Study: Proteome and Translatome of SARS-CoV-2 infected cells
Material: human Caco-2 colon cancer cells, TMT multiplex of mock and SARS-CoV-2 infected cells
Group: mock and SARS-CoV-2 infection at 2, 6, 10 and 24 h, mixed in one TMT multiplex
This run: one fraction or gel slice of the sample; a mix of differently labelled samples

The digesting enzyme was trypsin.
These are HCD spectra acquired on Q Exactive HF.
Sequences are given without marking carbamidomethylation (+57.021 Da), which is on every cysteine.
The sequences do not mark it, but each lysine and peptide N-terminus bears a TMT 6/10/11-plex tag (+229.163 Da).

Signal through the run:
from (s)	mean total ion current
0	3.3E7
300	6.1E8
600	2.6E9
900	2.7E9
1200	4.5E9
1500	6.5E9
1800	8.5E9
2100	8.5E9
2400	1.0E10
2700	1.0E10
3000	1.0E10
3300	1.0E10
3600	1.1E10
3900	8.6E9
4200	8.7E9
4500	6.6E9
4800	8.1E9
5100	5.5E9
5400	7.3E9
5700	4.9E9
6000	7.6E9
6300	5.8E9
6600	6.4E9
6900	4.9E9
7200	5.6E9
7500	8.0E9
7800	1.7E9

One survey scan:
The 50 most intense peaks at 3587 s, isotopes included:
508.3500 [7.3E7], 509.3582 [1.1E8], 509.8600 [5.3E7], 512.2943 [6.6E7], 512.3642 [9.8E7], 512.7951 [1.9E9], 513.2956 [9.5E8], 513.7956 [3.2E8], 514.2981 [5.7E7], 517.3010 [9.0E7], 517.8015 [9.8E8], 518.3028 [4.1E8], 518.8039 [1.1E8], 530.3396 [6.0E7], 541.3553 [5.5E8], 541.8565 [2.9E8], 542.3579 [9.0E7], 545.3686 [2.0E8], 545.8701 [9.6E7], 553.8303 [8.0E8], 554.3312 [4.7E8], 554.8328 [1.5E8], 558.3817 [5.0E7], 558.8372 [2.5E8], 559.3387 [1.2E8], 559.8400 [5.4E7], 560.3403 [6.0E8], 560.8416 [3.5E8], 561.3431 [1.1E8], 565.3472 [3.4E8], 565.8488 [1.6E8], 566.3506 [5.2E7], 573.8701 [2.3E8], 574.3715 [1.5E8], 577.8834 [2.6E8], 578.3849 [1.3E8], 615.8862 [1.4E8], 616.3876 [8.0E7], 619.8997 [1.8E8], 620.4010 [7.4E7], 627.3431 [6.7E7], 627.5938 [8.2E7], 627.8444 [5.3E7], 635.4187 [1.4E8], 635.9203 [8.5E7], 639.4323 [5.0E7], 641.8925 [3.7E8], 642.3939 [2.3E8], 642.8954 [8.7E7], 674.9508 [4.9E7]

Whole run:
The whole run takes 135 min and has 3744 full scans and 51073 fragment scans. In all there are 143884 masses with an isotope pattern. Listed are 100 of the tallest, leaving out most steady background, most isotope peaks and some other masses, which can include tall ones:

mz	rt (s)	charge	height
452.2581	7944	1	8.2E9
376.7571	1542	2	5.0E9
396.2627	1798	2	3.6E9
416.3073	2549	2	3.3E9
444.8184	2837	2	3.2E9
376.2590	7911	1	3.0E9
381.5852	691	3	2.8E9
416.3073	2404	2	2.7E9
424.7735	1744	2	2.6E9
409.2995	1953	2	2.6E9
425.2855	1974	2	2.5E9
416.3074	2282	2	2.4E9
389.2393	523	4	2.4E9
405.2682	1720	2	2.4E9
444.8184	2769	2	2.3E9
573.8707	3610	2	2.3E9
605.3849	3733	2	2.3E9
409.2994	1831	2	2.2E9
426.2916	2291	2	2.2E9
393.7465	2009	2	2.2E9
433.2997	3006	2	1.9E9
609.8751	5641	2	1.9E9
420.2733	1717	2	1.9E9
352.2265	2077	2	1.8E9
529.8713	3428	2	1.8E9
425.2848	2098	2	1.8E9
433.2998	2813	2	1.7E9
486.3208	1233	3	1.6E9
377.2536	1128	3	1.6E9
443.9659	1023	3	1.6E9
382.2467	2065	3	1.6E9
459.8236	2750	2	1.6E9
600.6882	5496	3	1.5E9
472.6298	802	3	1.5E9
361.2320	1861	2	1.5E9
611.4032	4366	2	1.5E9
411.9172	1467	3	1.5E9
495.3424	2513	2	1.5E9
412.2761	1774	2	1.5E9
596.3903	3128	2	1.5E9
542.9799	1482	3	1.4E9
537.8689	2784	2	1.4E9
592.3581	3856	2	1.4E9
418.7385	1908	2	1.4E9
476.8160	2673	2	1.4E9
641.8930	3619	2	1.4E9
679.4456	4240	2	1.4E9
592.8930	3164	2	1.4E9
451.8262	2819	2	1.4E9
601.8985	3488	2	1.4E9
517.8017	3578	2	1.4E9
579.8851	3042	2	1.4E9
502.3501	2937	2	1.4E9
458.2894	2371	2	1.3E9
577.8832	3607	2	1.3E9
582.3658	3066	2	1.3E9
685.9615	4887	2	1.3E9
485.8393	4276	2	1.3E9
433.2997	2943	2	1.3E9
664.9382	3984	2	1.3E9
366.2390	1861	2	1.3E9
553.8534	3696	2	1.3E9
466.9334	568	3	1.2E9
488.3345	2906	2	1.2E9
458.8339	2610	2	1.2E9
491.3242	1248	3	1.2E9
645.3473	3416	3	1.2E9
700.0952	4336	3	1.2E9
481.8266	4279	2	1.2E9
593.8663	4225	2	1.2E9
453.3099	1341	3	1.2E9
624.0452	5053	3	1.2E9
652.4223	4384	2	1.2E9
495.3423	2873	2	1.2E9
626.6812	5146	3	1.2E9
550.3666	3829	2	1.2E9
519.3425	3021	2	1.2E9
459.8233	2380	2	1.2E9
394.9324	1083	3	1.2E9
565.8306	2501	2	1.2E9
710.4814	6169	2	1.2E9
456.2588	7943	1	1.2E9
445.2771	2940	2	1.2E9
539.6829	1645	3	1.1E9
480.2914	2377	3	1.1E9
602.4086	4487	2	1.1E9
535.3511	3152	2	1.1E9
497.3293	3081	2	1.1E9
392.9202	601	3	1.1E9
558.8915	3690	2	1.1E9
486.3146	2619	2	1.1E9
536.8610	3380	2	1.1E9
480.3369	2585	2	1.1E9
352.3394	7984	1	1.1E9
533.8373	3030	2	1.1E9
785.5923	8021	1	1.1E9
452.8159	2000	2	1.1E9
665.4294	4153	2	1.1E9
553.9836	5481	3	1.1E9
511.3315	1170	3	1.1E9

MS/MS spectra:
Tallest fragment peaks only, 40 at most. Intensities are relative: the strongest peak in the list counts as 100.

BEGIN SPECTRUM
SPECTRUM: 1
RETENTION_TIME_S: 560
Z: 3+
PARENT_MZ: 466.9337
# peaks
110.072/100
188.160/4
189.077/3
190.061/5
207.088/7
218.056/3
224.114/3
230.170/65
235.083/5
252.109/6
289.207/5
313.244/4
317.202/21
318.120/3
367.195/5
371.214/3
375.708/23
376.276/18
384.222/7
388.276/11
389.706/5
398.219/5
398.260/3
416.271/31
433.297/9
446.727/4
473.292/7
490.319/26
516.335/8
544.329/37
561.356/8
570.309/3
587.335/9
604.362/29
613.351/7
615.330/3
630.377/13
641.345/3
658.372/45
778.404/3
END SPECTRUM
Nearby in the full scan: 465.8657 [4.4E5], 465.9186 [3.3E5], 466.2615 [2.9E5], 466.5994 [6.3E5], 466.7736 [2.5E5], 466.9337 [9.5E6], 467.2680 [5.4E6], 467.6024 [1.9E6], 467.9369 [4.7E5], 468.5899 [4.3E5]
Hits: {"SVQNHNNK": "very strong"}
Source protein: Clathrin heavy chain 1 (CLTC, Q00610)
Labelled peaks: 110.07: imm H, 224.11: int. NH-28, 230.17: cleaved tag, 252.11: int. NH, 289.21: a1, 317.20: b1, 371.21: y4(2+), 376.28: y1, 388.28: a2, 389.71: b5-17(2+), 398.22: b5(2+), 398.26: b2-18, 416.27: b2, 446.73: b6-17(2+), 473.29: y2-17, 490.32: y2, 516.34: a3, 544.33: b3, 587.34: y3-17, 604.36: y3, 630.38: a4, 641.35: b4-17, 658.37: b4, 778.40: b5-17

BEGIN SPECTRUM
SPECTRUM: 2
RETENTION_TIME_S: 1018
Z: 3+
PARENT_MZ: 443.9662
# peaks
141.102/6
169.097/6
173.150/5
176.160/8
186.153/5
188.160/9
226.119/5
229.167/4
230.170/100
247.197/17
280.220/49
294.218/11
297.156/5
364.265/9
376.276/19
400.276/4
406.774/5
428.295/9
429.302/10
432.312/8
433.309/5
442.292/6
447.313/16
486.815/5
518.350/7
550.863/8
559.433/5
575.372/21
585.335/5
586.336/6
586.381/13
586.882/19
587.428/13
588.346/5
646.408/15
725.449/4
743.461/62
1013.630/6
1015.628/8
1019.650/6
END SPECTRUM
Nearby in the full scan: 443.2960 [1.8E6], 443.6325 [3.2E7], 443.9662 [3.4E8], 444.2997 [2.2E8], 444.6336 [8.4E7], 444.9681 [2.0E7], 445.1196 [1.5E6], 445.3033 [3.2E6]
Hits: {"KPAGAAK": "very strong"}
Source protein: Histone H1.4 (H1-4, P10412) (or a close relative)
Labelled peaks: 226.12: int. PAG, 230.17: cleaved tag, 294.22: b1(2+), 297.16: int. PAGA, 376.28: y1, 406.77: b4(2+), 429.30: y2-18, 442.29: b5(2+), 447.31: y2, 518.35: y3, 559.43: a1, 575.37: y4, 587.43: b1, 646.41: y5, 743.46: y6

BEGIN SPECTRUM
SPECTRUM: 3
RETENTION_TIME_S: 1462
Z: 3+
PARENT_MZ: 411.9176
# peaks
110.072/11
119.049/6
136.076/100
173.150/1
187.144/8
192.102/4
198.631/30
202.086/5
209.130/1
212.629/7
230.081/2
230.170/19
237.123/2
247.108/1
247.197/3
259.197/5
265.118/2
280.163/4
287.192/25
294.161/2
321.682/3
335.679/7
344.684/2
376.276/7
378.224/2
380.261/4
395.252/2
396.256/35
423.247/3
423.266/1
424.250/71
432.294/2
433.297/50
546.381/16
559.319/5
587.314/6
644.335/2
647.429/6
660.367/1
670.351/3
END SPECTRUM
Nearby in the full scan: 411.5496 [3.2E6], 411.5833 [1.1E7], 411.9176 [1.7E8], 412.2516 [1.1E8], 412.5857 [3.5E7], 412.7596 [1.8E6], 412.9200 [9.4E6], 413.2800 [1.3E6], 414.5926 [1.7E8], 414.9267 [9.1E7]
Hits: {"GHYTIGK": "very strong"}
Source protein: Tubulin alpha-1B chain (TUBA1B, P68363) (or a close relative)
Labelled peaks: 110.07: imm H, 136.08: imm Y, 212.63: b2(2+), 230.17: cleaved tag, 237.12: int. YT-28, 247.11: int. YT-18, 259.20: a1, 265.12: int. YT, 287.19: b1, 294.16: b3(2+), 335.68: b4-18(2+), 344.68: b4(2+), 376.28: y1, 396.26: a2, 424.25: b2, 433.30: y2, 546.38: y3, 559.32: a3, 587.31: b3, 647.43: y4, 670.35: b4-18

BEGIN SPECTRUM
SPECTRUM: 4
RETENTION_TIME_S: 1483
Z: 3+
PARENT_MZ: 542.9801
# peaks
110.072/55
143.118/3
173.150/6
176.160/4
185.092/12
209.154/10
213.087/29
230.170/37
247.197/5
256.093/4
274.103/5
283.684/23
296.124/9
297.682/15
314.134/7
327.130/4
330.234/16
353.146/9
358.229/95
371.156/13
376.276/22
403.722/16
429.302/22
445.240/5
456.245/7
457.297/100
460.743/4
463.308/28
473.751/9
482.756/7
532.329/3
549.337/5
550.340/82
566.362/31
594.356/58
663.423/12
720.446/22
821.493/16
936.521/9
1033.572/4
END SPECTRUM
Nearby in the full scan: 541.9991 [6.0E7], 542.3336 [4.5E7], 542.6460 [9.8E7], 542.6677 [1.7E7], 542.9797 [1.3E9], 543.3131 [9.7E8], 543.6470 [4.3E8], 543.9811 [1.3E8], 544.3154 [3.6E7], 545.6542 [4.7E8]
Hits: {"QVHPDTGISSK": "very strong"}
Source protein: Histone H2B type 1-D (H2BC5, P58876) (or a close relative)
Labelled peaks: 110.07: imm H, 185.09: int. PD-28, 213.09: int. PD, 230.17: cleaved tag, 256.09: int. DTG-18, 274.10: int. DTG, 296.12: int. PDT-18, 297.68: b3(2+), 314.13: int. PDT, 330.23: a1, 358.23: b1, 371.16: int. PDTG, 376.28: y1, 403.72: b5(2+), 429.30: a2, 445.24: b6-18(2+), 457.30: b2, 463.31: y2, 473.75: b7-18(2+), 482.76: b7(2+), 532.33: y3-18, 550.34: y3, 566.36: a3, 594.36: b3, 663.42: y4, 720.45: y5, 821.49: y6, 936.52: y7, 1033.57: y8

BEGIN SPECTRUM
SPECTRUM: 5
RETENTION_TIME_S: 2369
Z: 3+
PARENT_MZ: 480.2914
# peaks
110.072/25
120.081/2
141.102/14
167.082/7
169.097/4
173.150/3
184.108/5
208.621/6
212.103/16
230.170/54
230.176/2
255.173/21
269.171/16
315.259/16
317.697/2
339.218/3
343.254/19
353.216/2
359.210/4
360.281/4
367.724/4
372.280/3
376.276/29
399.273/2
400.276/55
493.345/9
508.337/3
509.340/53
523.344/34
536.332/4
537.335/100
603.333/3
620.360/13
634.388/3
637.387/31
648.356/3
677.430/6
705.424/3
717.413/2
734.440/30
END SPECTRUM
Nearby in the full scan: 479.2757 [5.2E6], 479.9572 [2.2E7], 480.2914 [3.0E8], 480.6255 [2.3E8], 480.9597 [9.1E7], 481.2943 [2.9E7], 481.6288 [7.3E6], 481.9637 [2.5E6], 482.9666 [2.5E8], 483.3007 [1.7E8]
Hits: {"IGHPAPNFK": "very strong"}
Source protein: Peroxiredoxin-1 (PRDX1, Q06830)
Labelled peaks: 110.07: imm H, 120.08: imm F, 141.10: int. PA-28, 169.10: int. PA, 184.11: int. PN-28, 212.10: int. PN, 230.17: cleaved tag, 269.17: b3(2+), 315.26: a1, 317.70: b4(2+), 343.25: b1, 353.22: b5(2+), 359.21: y4-17(2+), 367.72: y4(2+), 372.28: a2, 376.28: y1, 400.28: b2, 509.34: a3, 523.34: y2, 537.34: b3, 620.36: y3-17, 634.39: b4, 637.39: y3, 677.43: a5, 705.42: b5, 717.41: y4-17, 734.44: y4

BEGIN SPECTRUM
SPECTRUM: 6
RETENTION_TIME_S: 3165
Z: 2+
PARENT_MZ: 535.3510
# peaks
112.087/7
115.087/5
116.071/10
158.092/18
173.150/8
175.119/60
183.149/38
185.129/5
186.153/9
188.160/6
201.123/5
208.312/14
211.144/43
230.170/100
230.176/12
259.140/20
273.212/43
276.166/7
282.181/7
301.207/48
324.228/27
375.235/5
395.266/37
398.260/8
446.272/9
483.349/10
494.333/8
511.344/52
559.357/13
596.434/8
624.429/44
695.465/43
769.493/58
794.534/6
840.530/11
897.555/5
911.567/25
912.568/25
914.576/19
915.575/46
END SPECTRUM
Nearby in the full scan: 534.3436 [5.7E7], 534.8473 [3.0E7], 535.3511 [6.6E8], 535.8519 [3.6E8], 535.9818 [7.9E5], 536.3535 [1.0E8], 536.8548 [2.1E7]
Hits: {"APIIAVTR": "very strong"}
Source protein: Pyruvate kinase PKM (PKM, P14618)
Labelled peaks: 112.09: imm R-17, 158.09: y1-17, 175.12: y1, 183.15: int. PI-28, 185.13: int. IA, 201.12: int. VT, 211.14: int. PI, 230.17: cleaved tag, 259.14: y2-17, 273.21: a1, 276.17: y2, 301.21: b1, 324.23: int. PII, 375.24: y3, 395.27: int. PIIA, 398.26: b2, 446.27: y4, 483.35: a3, 494.33: int. PIIAV, 511.34: b3, 559.36: y5, 596.43: a4, 624.43: b4, 695.47: b5, 769.49: y7, 794.53: b6

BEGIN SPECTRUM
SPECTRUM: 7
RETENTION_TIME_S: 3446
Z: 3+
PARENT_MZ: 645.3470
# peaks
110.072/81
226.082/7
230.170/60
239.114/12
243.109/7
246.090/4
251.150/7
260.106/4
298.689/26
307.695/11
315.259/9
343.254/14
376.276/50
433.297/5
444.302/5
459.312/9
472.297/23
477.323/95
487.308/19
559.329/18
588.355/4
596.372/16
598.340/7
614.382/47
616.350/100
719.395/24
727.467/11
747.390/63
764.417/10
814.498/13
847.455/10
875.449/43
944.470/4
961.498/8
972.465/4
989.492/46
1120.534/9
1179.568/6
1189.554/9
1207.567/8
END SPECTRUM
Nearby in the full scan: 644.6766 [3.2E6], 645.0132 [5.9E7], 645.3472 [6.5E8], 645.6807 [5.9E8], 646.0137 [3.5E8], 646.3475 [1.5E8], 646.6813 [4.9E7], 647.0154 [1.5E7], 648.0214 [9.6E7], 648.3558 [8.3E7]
Hits: {"LESGMQNMSIHTK": "very strong"}
Source protein: Keratin, type II cytoskeletal 8 (KRT8, P05787) (or a close relative)
Labelled peaks: 110.07: imm H, 230.17: cleaved tag, 239.11: int. HT, 243.11: int. QN, 246.09: int. NM, 251.15: int. IH, 260.11: int. MQ, 298.69: y3-18(2+), 307.70: y3(2+), 315.26: a1, 343.25: b1, 376.28: y1, 444.30: a2, 459.31: y2-18, 472.30: b2, 477.32: y2, 559.33: b3, 588.36: a4, 596.37: y3-18, 598.34: b4-18, 614.38: y3, 616.35: b4, 719.40: a5, 727.47: y4, 747.39: b5, 814.50: y5, 847.46: a6, 875.45: b6, 961.50: a7, 972.47: b7-17, 989.49: b7, 1120.53: b8, 1179.57: a9, 1189.55: b9-18, 1207.57: b9

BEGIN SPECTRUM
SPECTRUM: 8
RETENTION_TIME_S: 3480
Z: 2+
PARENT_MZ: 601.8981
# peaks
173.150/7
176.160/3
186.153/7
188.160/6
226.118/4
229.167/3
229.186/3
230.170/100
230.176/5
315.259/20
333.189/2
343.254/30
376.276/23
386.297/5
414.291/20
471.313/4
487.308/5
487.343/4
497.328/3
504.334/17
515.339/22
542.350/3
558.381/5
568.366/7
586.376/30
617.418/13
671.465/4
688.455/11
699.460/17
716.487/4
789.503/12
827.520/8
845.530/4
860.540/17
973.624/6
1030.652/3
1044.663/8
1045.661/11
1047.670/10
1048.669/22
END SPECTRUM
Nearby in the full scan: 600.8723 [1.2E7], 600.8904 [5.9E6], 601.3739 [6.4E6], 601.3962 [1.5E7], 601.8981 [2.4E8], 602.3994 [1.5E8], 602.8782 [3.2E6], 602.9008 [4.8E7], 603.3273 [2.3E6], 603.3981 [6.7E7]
Hits: {"LATALQK": "very strong"}
Source protein: Isoform 2 of Tropomyosin alpha-3 chain (TPM3, P06753-2) (or a close relative)
Labelled peaks: 230.17: cleaved tag, 315.26: a1, 343.25: b1, 376.28: y1, 386.30: a2, 414.29: b2, 487.31: y2-17, 487.34: a3, 497.33: b3-18, 504.33: y2, 515.34: b3, 558.38: a4, 568.37: b4-18, 586.38: b4, 617.42: y3, 671.47: a5, 688.46: y4, 699.46: b5, 789.50: y5, 827.52: b6, 860.54: y6

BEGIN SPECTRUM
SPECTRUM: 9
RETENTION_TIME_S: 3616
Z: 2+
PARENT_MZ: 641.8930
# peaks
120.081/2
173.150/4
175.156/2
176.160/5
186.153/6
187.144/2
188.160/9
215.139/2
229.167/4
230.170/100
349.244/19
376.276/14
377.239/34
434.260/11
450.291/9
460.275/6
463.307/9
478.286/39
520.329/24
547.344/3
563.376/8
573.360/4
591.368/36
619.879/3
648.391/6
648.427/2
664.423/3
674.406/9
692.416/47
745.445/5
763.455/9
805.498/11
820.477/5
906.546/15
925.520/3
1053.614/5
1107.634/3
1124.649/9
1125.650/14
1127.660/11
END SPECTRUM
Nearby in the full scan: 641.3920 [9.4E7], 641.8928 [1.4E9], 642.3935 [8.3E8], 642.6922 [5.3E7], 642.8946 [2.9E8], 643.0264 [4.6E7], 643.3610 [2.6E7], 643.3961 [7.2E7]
Hits: {"FTITAGSK": "very strong"}
Source protein: Fatty acid-binding protein, liver (FABP1, P07148)
Labelled peaks: 120.08: imm F, 187.14: int. TI-28, 215.14: int. TI, 230.17: cleaved tag, 349.24: a1, 376.28: y1, 377.24: b1, 450.29: a2, 460.28: b2-18, 463.31: y2, 478.29: b2, 520.33: y3, 563.38: a3, 573.36: b3-18, 591.37: b3, 664.42: a4, 674.41: b4-18, 692.42: b4, 745.45: b5-18, 763.46: b5, 805.50: y6, 820.48: b6, 906.55: y7

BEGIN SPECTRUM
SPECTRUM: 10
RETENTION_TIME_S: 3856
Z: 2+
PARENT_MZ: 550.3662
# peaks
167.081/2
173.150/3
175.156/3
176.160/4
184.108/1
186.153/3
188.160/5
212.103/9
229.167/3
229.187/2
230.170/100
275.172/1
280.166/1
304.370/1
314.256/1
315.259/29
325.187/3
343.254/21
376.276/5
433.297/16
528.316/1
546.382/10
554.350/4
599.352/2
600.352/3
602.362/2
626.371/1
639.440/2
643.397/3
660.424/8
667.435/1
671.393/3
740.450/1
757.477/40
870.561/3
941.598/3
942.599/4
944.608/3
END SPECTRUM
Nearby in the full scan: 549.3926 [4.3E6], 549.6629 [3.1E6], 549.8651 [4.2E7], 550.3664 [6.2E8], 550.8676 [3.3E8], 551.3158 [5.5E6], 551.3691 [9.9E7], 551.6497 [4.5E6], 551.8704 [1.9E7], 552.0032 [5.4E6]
Hits: {"IPAVGGK": "strong"}
Source protein: AT-rich interactive domain-containing protein 2 (ARID2, Q68CP9)
Labelled peaks: 230.17: cleaved tag, 315.26: a1, 325.19: int. PAVG, 343.25: b1, 376.28: y1, 433.30: y2, 639.44: a5, 643.40: y5-17, 660.42: y5, 667.44: b5, 740.45: y6-17, 757.48: y6

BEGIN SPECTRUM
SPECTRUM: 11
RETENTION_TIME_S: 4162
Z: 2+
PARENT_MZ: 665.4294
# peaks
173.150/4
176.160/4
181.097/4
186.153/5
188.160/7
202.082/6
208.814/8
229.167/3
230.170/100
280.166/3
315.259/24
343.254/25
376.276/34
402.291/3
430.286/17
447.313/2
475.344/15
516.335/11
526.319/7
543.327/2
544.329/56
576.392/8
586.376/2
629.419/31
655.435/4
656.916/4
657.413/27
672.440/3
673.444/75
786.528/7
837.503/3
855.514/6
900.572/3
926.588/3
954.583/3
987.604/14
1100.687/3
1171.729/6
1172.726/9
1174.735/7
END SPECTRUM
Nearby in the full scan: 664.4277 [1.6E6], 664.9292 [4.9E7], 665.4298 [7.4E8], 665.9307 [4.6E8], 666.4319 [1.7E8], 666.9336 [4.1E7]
Hits: {"ISNLPTVK": "very strong"}
Source protein: Glutathione S-transferase A1 (GSTA1, P08263) (or a close relative)
Labelled peaks: 202.08: int. SN, 230.17: cleaved tag, 315.26: a1, 343.25: b1, 376.28: y1, 402.29: a2, 430.29: b2, 475.34: y2, 516.34: a3, 526.32: b3-18, 544.33: b3, 576.39: y3, 629.42: a4, 655.44: y4-18, 656.92: precursor-17(2+), 657.41: b4, 673.44: y4, 786.53: y5, 837.50: b6-18, 855.51: b6, 900.57: y6, 926.59: a7, 954.58: b7, 987.60: y7

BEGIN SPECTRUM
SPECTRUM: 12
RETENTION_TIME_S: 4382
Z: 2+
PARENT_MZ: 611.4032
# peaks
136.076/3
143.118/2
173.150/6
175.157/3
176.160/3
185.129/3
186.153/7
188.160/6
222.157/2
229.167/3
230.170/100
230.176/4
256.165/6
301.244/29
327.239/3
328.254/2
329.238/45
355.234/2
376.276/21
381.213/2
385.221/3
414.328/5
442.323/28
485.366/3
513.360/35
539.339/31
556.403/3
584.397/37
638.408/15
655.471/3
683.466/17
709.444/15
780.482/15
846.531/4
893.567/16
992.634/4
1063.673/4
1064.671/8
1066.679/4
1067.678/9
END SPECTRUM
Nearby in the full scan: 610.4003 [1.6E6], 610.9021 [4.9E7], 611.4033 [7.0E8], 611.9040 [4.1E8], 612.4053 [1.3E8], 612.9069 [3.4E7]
Hits: {"VLAAVYK": "very strong"}
Source protein: Fructose-bisphosphate aldolase A (ALDOA, P04075) (or a close relative)
Labelled peaks: 136.08: imm Y, 185.13: int. LA, 230.17: cleaved tag, 256.17: int. LAA, 301.24: a1, 329.24: b1, 355.23: int. LAAV, 376.28: y1, 414.33: a2, 442.32: b2, 485.37: a3, 513.36: b3, 539.34: y2, 556.40: a4, 584.40: b4, 638.41: y3, 655.47: a5, 683.47: b5, 709.44: y4, 780.48: y5, 846.53: b6, 893.57: y6

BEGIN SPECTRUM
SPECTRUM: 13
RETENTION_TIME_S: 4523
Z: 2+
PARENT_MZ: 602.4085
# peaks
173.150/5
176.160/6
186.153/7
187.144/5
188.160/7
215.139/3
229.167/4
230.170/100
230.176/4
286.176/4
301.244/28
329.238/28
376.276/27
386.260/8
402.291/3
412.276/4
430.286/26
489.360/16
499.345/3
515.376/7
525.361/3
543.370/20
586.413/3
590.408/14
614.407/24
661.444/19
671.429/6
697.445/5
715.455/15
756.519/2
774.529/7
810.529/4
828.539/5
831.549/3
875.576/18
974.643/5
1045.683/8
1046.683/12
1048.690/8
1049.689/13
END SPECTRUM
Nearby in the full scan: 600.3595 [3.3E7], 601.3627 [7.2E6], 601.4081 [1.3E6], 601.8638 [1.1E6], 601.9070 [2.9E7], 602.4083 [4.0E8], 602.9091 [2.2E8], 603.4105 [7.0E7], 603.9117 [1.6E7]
Hits: {"VTLATLK": "very strong"}
Source protein: Nucleophosmin (NPM1, P06748)
Labelled peaks: 187.14: int. TL-28, 215.14: int. TL, 230.17: cleaved tag, 286.18: int. TLA, 301.24: a1, 329.24: b1, 376.28: y1, 402.29: a2, 412.28: b2-18, 430.29: b2, 489.36: y2, 515.38: a3, 525.36: b3-18, 543.37: b3, 586.41: a4, 590.41: y3, 614.41: b4, 661.44: y4, 697.45: b5-18, 715.46: b5, 756.52: y5-18, 774.53: y5, 810.53: b6-18, 828.54: b6, 875.58: y6

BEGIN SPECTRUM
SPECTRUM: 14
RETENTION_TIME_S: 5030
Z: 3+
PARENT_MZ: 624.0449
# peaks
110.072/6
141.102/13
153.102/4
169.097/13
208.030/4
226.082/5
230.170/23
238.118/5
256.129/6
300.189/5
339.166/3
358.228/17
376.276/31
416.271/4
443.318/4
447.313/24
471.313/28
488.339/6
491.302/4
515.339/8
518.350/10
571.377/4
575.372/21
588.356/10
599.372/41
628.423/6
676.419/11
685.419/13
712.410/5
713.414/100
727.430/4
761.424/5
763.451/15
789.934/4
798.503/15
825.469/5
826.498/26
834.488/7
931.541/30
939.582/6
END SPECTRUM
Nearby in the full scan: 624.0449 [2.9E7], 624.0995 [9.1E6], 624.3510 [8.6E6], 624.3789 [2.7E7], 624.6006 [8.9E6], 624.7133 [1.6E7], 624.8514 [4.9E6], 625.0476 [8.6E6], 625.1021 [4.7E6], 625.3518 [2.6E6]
Hits: {"GALQNIIPASTGAAK": "very strong"}
Source protein: Glyceraldehyde-3-phosphate dehydrogenase (GAPDH, P04406)
Labelled peaks: 141.10: int. PA-28, 169.10: int. PA, 230.17: cleaved tag, 238.12: int. PAS-18, 256.13: int. PAS, 358.23: b2, 376.28: y1, 443.32: a3, 447.31: y2, 471.31: b3, 518.35: y3, 571.38: a4, 575.37: y4, 599.37: b4, 676.42: y5, 685.42: a5, 713.41: b5, 763.45: y6, 798.50: a6, 826.50: b6, 834.49: y7, 931.54: y8, 939.58: b7

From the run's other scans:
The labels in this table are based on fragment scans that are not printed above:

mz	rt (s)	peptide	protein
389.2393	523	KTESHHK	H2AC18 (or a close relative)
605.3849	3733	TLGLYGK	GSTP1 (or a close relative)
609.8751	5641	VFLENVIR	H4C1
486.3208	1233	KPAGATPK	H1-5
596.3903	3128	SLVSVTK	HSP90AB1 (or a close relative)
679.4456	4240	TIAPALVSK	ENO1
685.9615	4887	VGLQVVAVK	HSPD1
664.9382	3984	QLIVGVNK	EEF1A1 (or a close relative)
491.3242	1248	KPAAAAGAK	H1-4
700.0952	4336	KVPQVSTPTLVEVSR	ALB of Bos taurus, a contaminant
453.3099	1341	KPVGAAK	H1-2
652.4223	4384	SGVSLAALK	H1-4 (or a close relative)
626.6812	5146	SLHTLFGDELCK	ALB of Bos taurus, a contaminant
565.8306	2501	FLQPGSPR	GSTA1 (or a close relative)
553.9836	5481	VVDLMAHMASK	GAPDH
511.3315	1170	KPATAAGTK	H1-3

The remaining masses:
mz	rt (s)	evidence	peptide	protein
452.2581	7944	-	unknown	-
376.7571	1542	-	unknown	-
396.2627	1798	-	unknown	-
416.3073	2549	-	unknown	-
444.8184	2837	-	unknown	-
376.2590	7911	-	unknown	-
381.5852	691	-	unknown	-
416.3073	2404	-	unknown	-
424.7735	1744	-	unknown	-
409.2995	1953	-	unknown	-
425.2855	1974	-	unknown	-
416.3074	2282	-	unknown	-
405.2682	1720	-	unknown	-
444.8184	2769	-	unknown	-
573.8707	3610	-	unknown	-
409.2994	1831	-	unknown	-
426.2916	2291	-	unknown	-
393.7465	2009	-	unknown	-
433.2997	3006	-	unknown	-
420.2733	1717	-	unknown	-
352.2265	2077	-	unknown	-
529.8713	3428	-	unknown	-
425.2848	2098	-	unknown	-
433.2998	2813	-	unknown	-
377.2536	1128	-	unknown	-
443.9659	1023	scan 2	KPAGAAK	H1-4 (or a close relative)
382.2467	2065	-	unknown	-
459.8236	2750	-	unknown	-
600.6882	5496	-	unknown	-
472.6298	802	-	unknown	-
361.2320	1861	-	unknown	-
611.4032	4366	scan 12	VLAAVYK	ALDOA (or a close relative)
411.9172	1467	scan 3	GHYTIGK	TUBA1B (or a close relative)
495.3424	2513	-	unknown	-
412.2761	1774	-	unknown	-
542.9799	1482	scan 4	QVHPDTGISSK	H2BC5 (or a close relative)
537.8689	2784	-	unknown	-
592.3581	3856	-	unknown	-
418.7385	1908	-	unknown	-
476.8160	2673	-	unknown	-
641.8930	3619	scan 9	FTITAGSK	FABP1
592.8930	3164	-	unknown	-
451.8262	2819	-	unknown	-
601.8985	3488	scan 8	LATALQK	TPM3 (or a close relative)
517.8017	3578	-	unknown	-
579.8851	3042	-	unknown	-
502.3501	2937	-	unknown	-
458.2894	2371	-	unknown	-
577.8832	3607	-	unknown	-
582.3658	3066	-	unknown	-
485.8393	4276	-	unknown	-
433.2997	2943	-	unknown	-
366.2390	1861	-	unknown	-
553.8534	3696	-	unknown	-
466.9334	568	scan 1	SVQNHNNK	CLTC
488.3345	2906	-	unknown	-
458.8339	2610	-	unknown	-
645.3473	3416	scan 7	LESGMQNMSIHTK	KRT8 (or a close relative)
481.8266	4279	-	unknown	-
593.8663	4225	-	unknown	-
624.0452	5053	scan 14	GALQNIIPASTGAAK	GAPDH
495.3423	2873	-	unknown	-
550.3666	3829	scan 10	IPAVGGK	ARID2
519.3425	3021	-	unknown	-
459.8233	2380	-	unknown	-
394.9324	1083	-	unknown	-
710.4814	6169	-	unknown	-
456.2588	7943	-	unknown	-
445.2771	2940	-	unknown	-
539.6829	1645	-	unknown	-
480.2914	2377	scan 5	IGHPAPNFK	PRDX1
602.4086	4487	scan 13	VTLATLK	NPM1
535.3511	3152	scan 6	APIIAVTR	PKM
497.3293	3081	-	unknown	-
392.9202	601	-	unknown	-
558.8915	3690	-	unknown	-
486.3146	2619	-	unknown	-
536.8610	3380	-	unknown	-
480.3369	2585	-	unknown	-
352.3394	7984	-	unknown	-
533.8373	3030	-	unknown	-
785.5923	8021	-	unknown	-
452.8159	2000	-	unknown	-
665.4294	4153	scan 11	ISNLPTVK	GSTA1 (or a close relative)

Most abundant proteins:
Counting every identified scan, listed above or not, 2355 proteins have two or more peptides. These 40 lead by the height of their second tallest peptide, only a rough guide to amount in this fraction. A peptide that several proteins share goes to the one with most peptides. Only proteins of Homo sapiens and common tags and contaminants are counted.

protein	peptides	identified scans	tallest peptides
Histone H2A type 2-A (H2AC18, Q6FI13) (or a close relative)	8	32	3.8E9 2.4E9 1.4E9
Histone H2B type 1-D (H2BC5, P58876) (or a close relative)	12	76	2.6E9 1.8E9 1.4E9
Elongation factor 1-alpha 1 (EEF1A1, P68104) (or a close relative)	19	96	2.1E9 1.3E9 5.1E8
Glyceraldehyde-3-phosphate dehydrogenase (GAPDH, P04406)	29	205	1.9E9 1.2E9 1.1E9
Keratin, type II cytoskeletal 8 (KRT8, P05787)	28	154	2.5E9 1.2E9 3.7E8
Albumin (ALB, P02769, Bos taurus), a common contaminant	26	95	1.2E9 1.2E9 1.1E9
Histone H1.4 (H1-4, P10412)	8	31	1.6E9 1.2E9 1.2E9
14-3-3 protein gamma (YWHAG, P61981)	5	42	1.7E9 1.1E9 2.8E7
Glutathione S-transferase A1 (GSTA1, P08263)	8	21	1.2E9 1.1E9 2.2E8
10 kDa heat shock protein, mitochondrial (HSPE1, P61604)	6	21	1.1E9 9.9E8 3.1E7
Pyruvate kinase PKM (PKM, P14618)	19	64	1.1E9 9.8E8 4.1E8
Histone H1.5 (H1-5, P16401)	6	22	1.6E9 9.5E8 3.7E8
Keratin, type I cytoskeletal 19 (KRT19, P08727)	18	39	1.1E9 8.8E8 4.0E8
Protein disulfide-isomerase A3 (PDIA3, P30101)	11	24	9.0E8 8.8E8 1.5E8
Histone H1.2 (H1-2, P16403)	5	15	1.2E9 8.1E8 2.6E8
Small ribosomal subunit protein uS13 (RPS18, P62269)	4	9	8.2E8 7.8E8 5.8E6
Phosphoglycerate kinase 1 (PGK1, P00558)	14	78	9.4E8 7.5E8 4.1E8
Large ribosomal subunit protein eL33 (RPL35A, P18077)	5	15	8.0E8 7.5E8 1.7E8
Tubulin alpha-1B chain (TUBA1B, P68363) (or a close relative)	17	85	1.5E9 7.2E8 6.2E8
Large ribosomal subunit protein uL3 (RPL3, P39023)	9	16	9.1E8 6.9E8 4.1E8
60 kDa heat shock protein, mitochondrial (HSPD1, P10809)	25	105	1.3E9 6.7E8 6.4E8
Tubulin beta-4B chain (TUBB4B, P68371)	26	81	9.9E8 6.6E8 2.0E8
Glutathione S-transferase P (GSTP1, P09211)	14	77	2.3E9 6.4E8 3.8E8
Histone H4 (H4C1, P62805)	8	70	1.9E9 6.4E8 3.3E7
Nucleolin (NCL, P19338)	20	33	9.5E8 6.1E8 5.5E8
Heterogeneous nuclear ribonucleoprotein K (HNRNPK, P61978)	8	23	6.3E8 5.8E8 6.7E7
Alpha-actinin-4 (ACTN4, O43707)	23	61	5.6E8 5.5E8 3.8E8
Peroxiredoxin-1 (PRDX1, Q06830)	11	45	1.1E9 5.5E8 3.3E8
Annexin A2 (ANXA2, P07355)	13	43	7.6E8 5.4E8 2.1E8
L-lactate dehydrogenase A chain (LDHA, P00338)	13	65	9.2E8 5.3E8 7.9E7
Glucose-6-phosphate isomerase (GPI, P06744)	19	48	7.3E8 5.3E8 5.0E8
Aldo-keto reductase family 1 member C1 (AKR1C1, Q04828)	9	15	7.2E8 5.3E8 3.9E7
Nucleoside diphosphate kinase B (NME2, P22392)	11	38	5.4E8 5.1E8 3.5E8
L-lactate dehydrogenase B chain (LDHB, P07195)	10	79	6.4E8 4.8E8 4.7E8
Transketolase (TKT, P29401)	16	45	4.7E8 4.6E8 3.6E8
Non-selective voltage-gated ion channel VDAC1 (VDAC1, P21796)	11	43	9.4E8 4.6E8 3.2E8
Endoplasmin (HSP90B1, P14625)	13	27	4.7E8 4.3E8 3.1E8
Malate dehydrogenase, mitochondrial (MDH2, P40926)	6	16	5.7E8 4.3E8 4.5E7
Heat shock protein HSP 90-beta (HSP90AB1, P08238)	28	65	1.5E9 4.2E8 1.7E8
Heat shock cognate 71 kDa protein (HSPA8, P11142)	26	77	5.5E8 4.1E8 3.7E8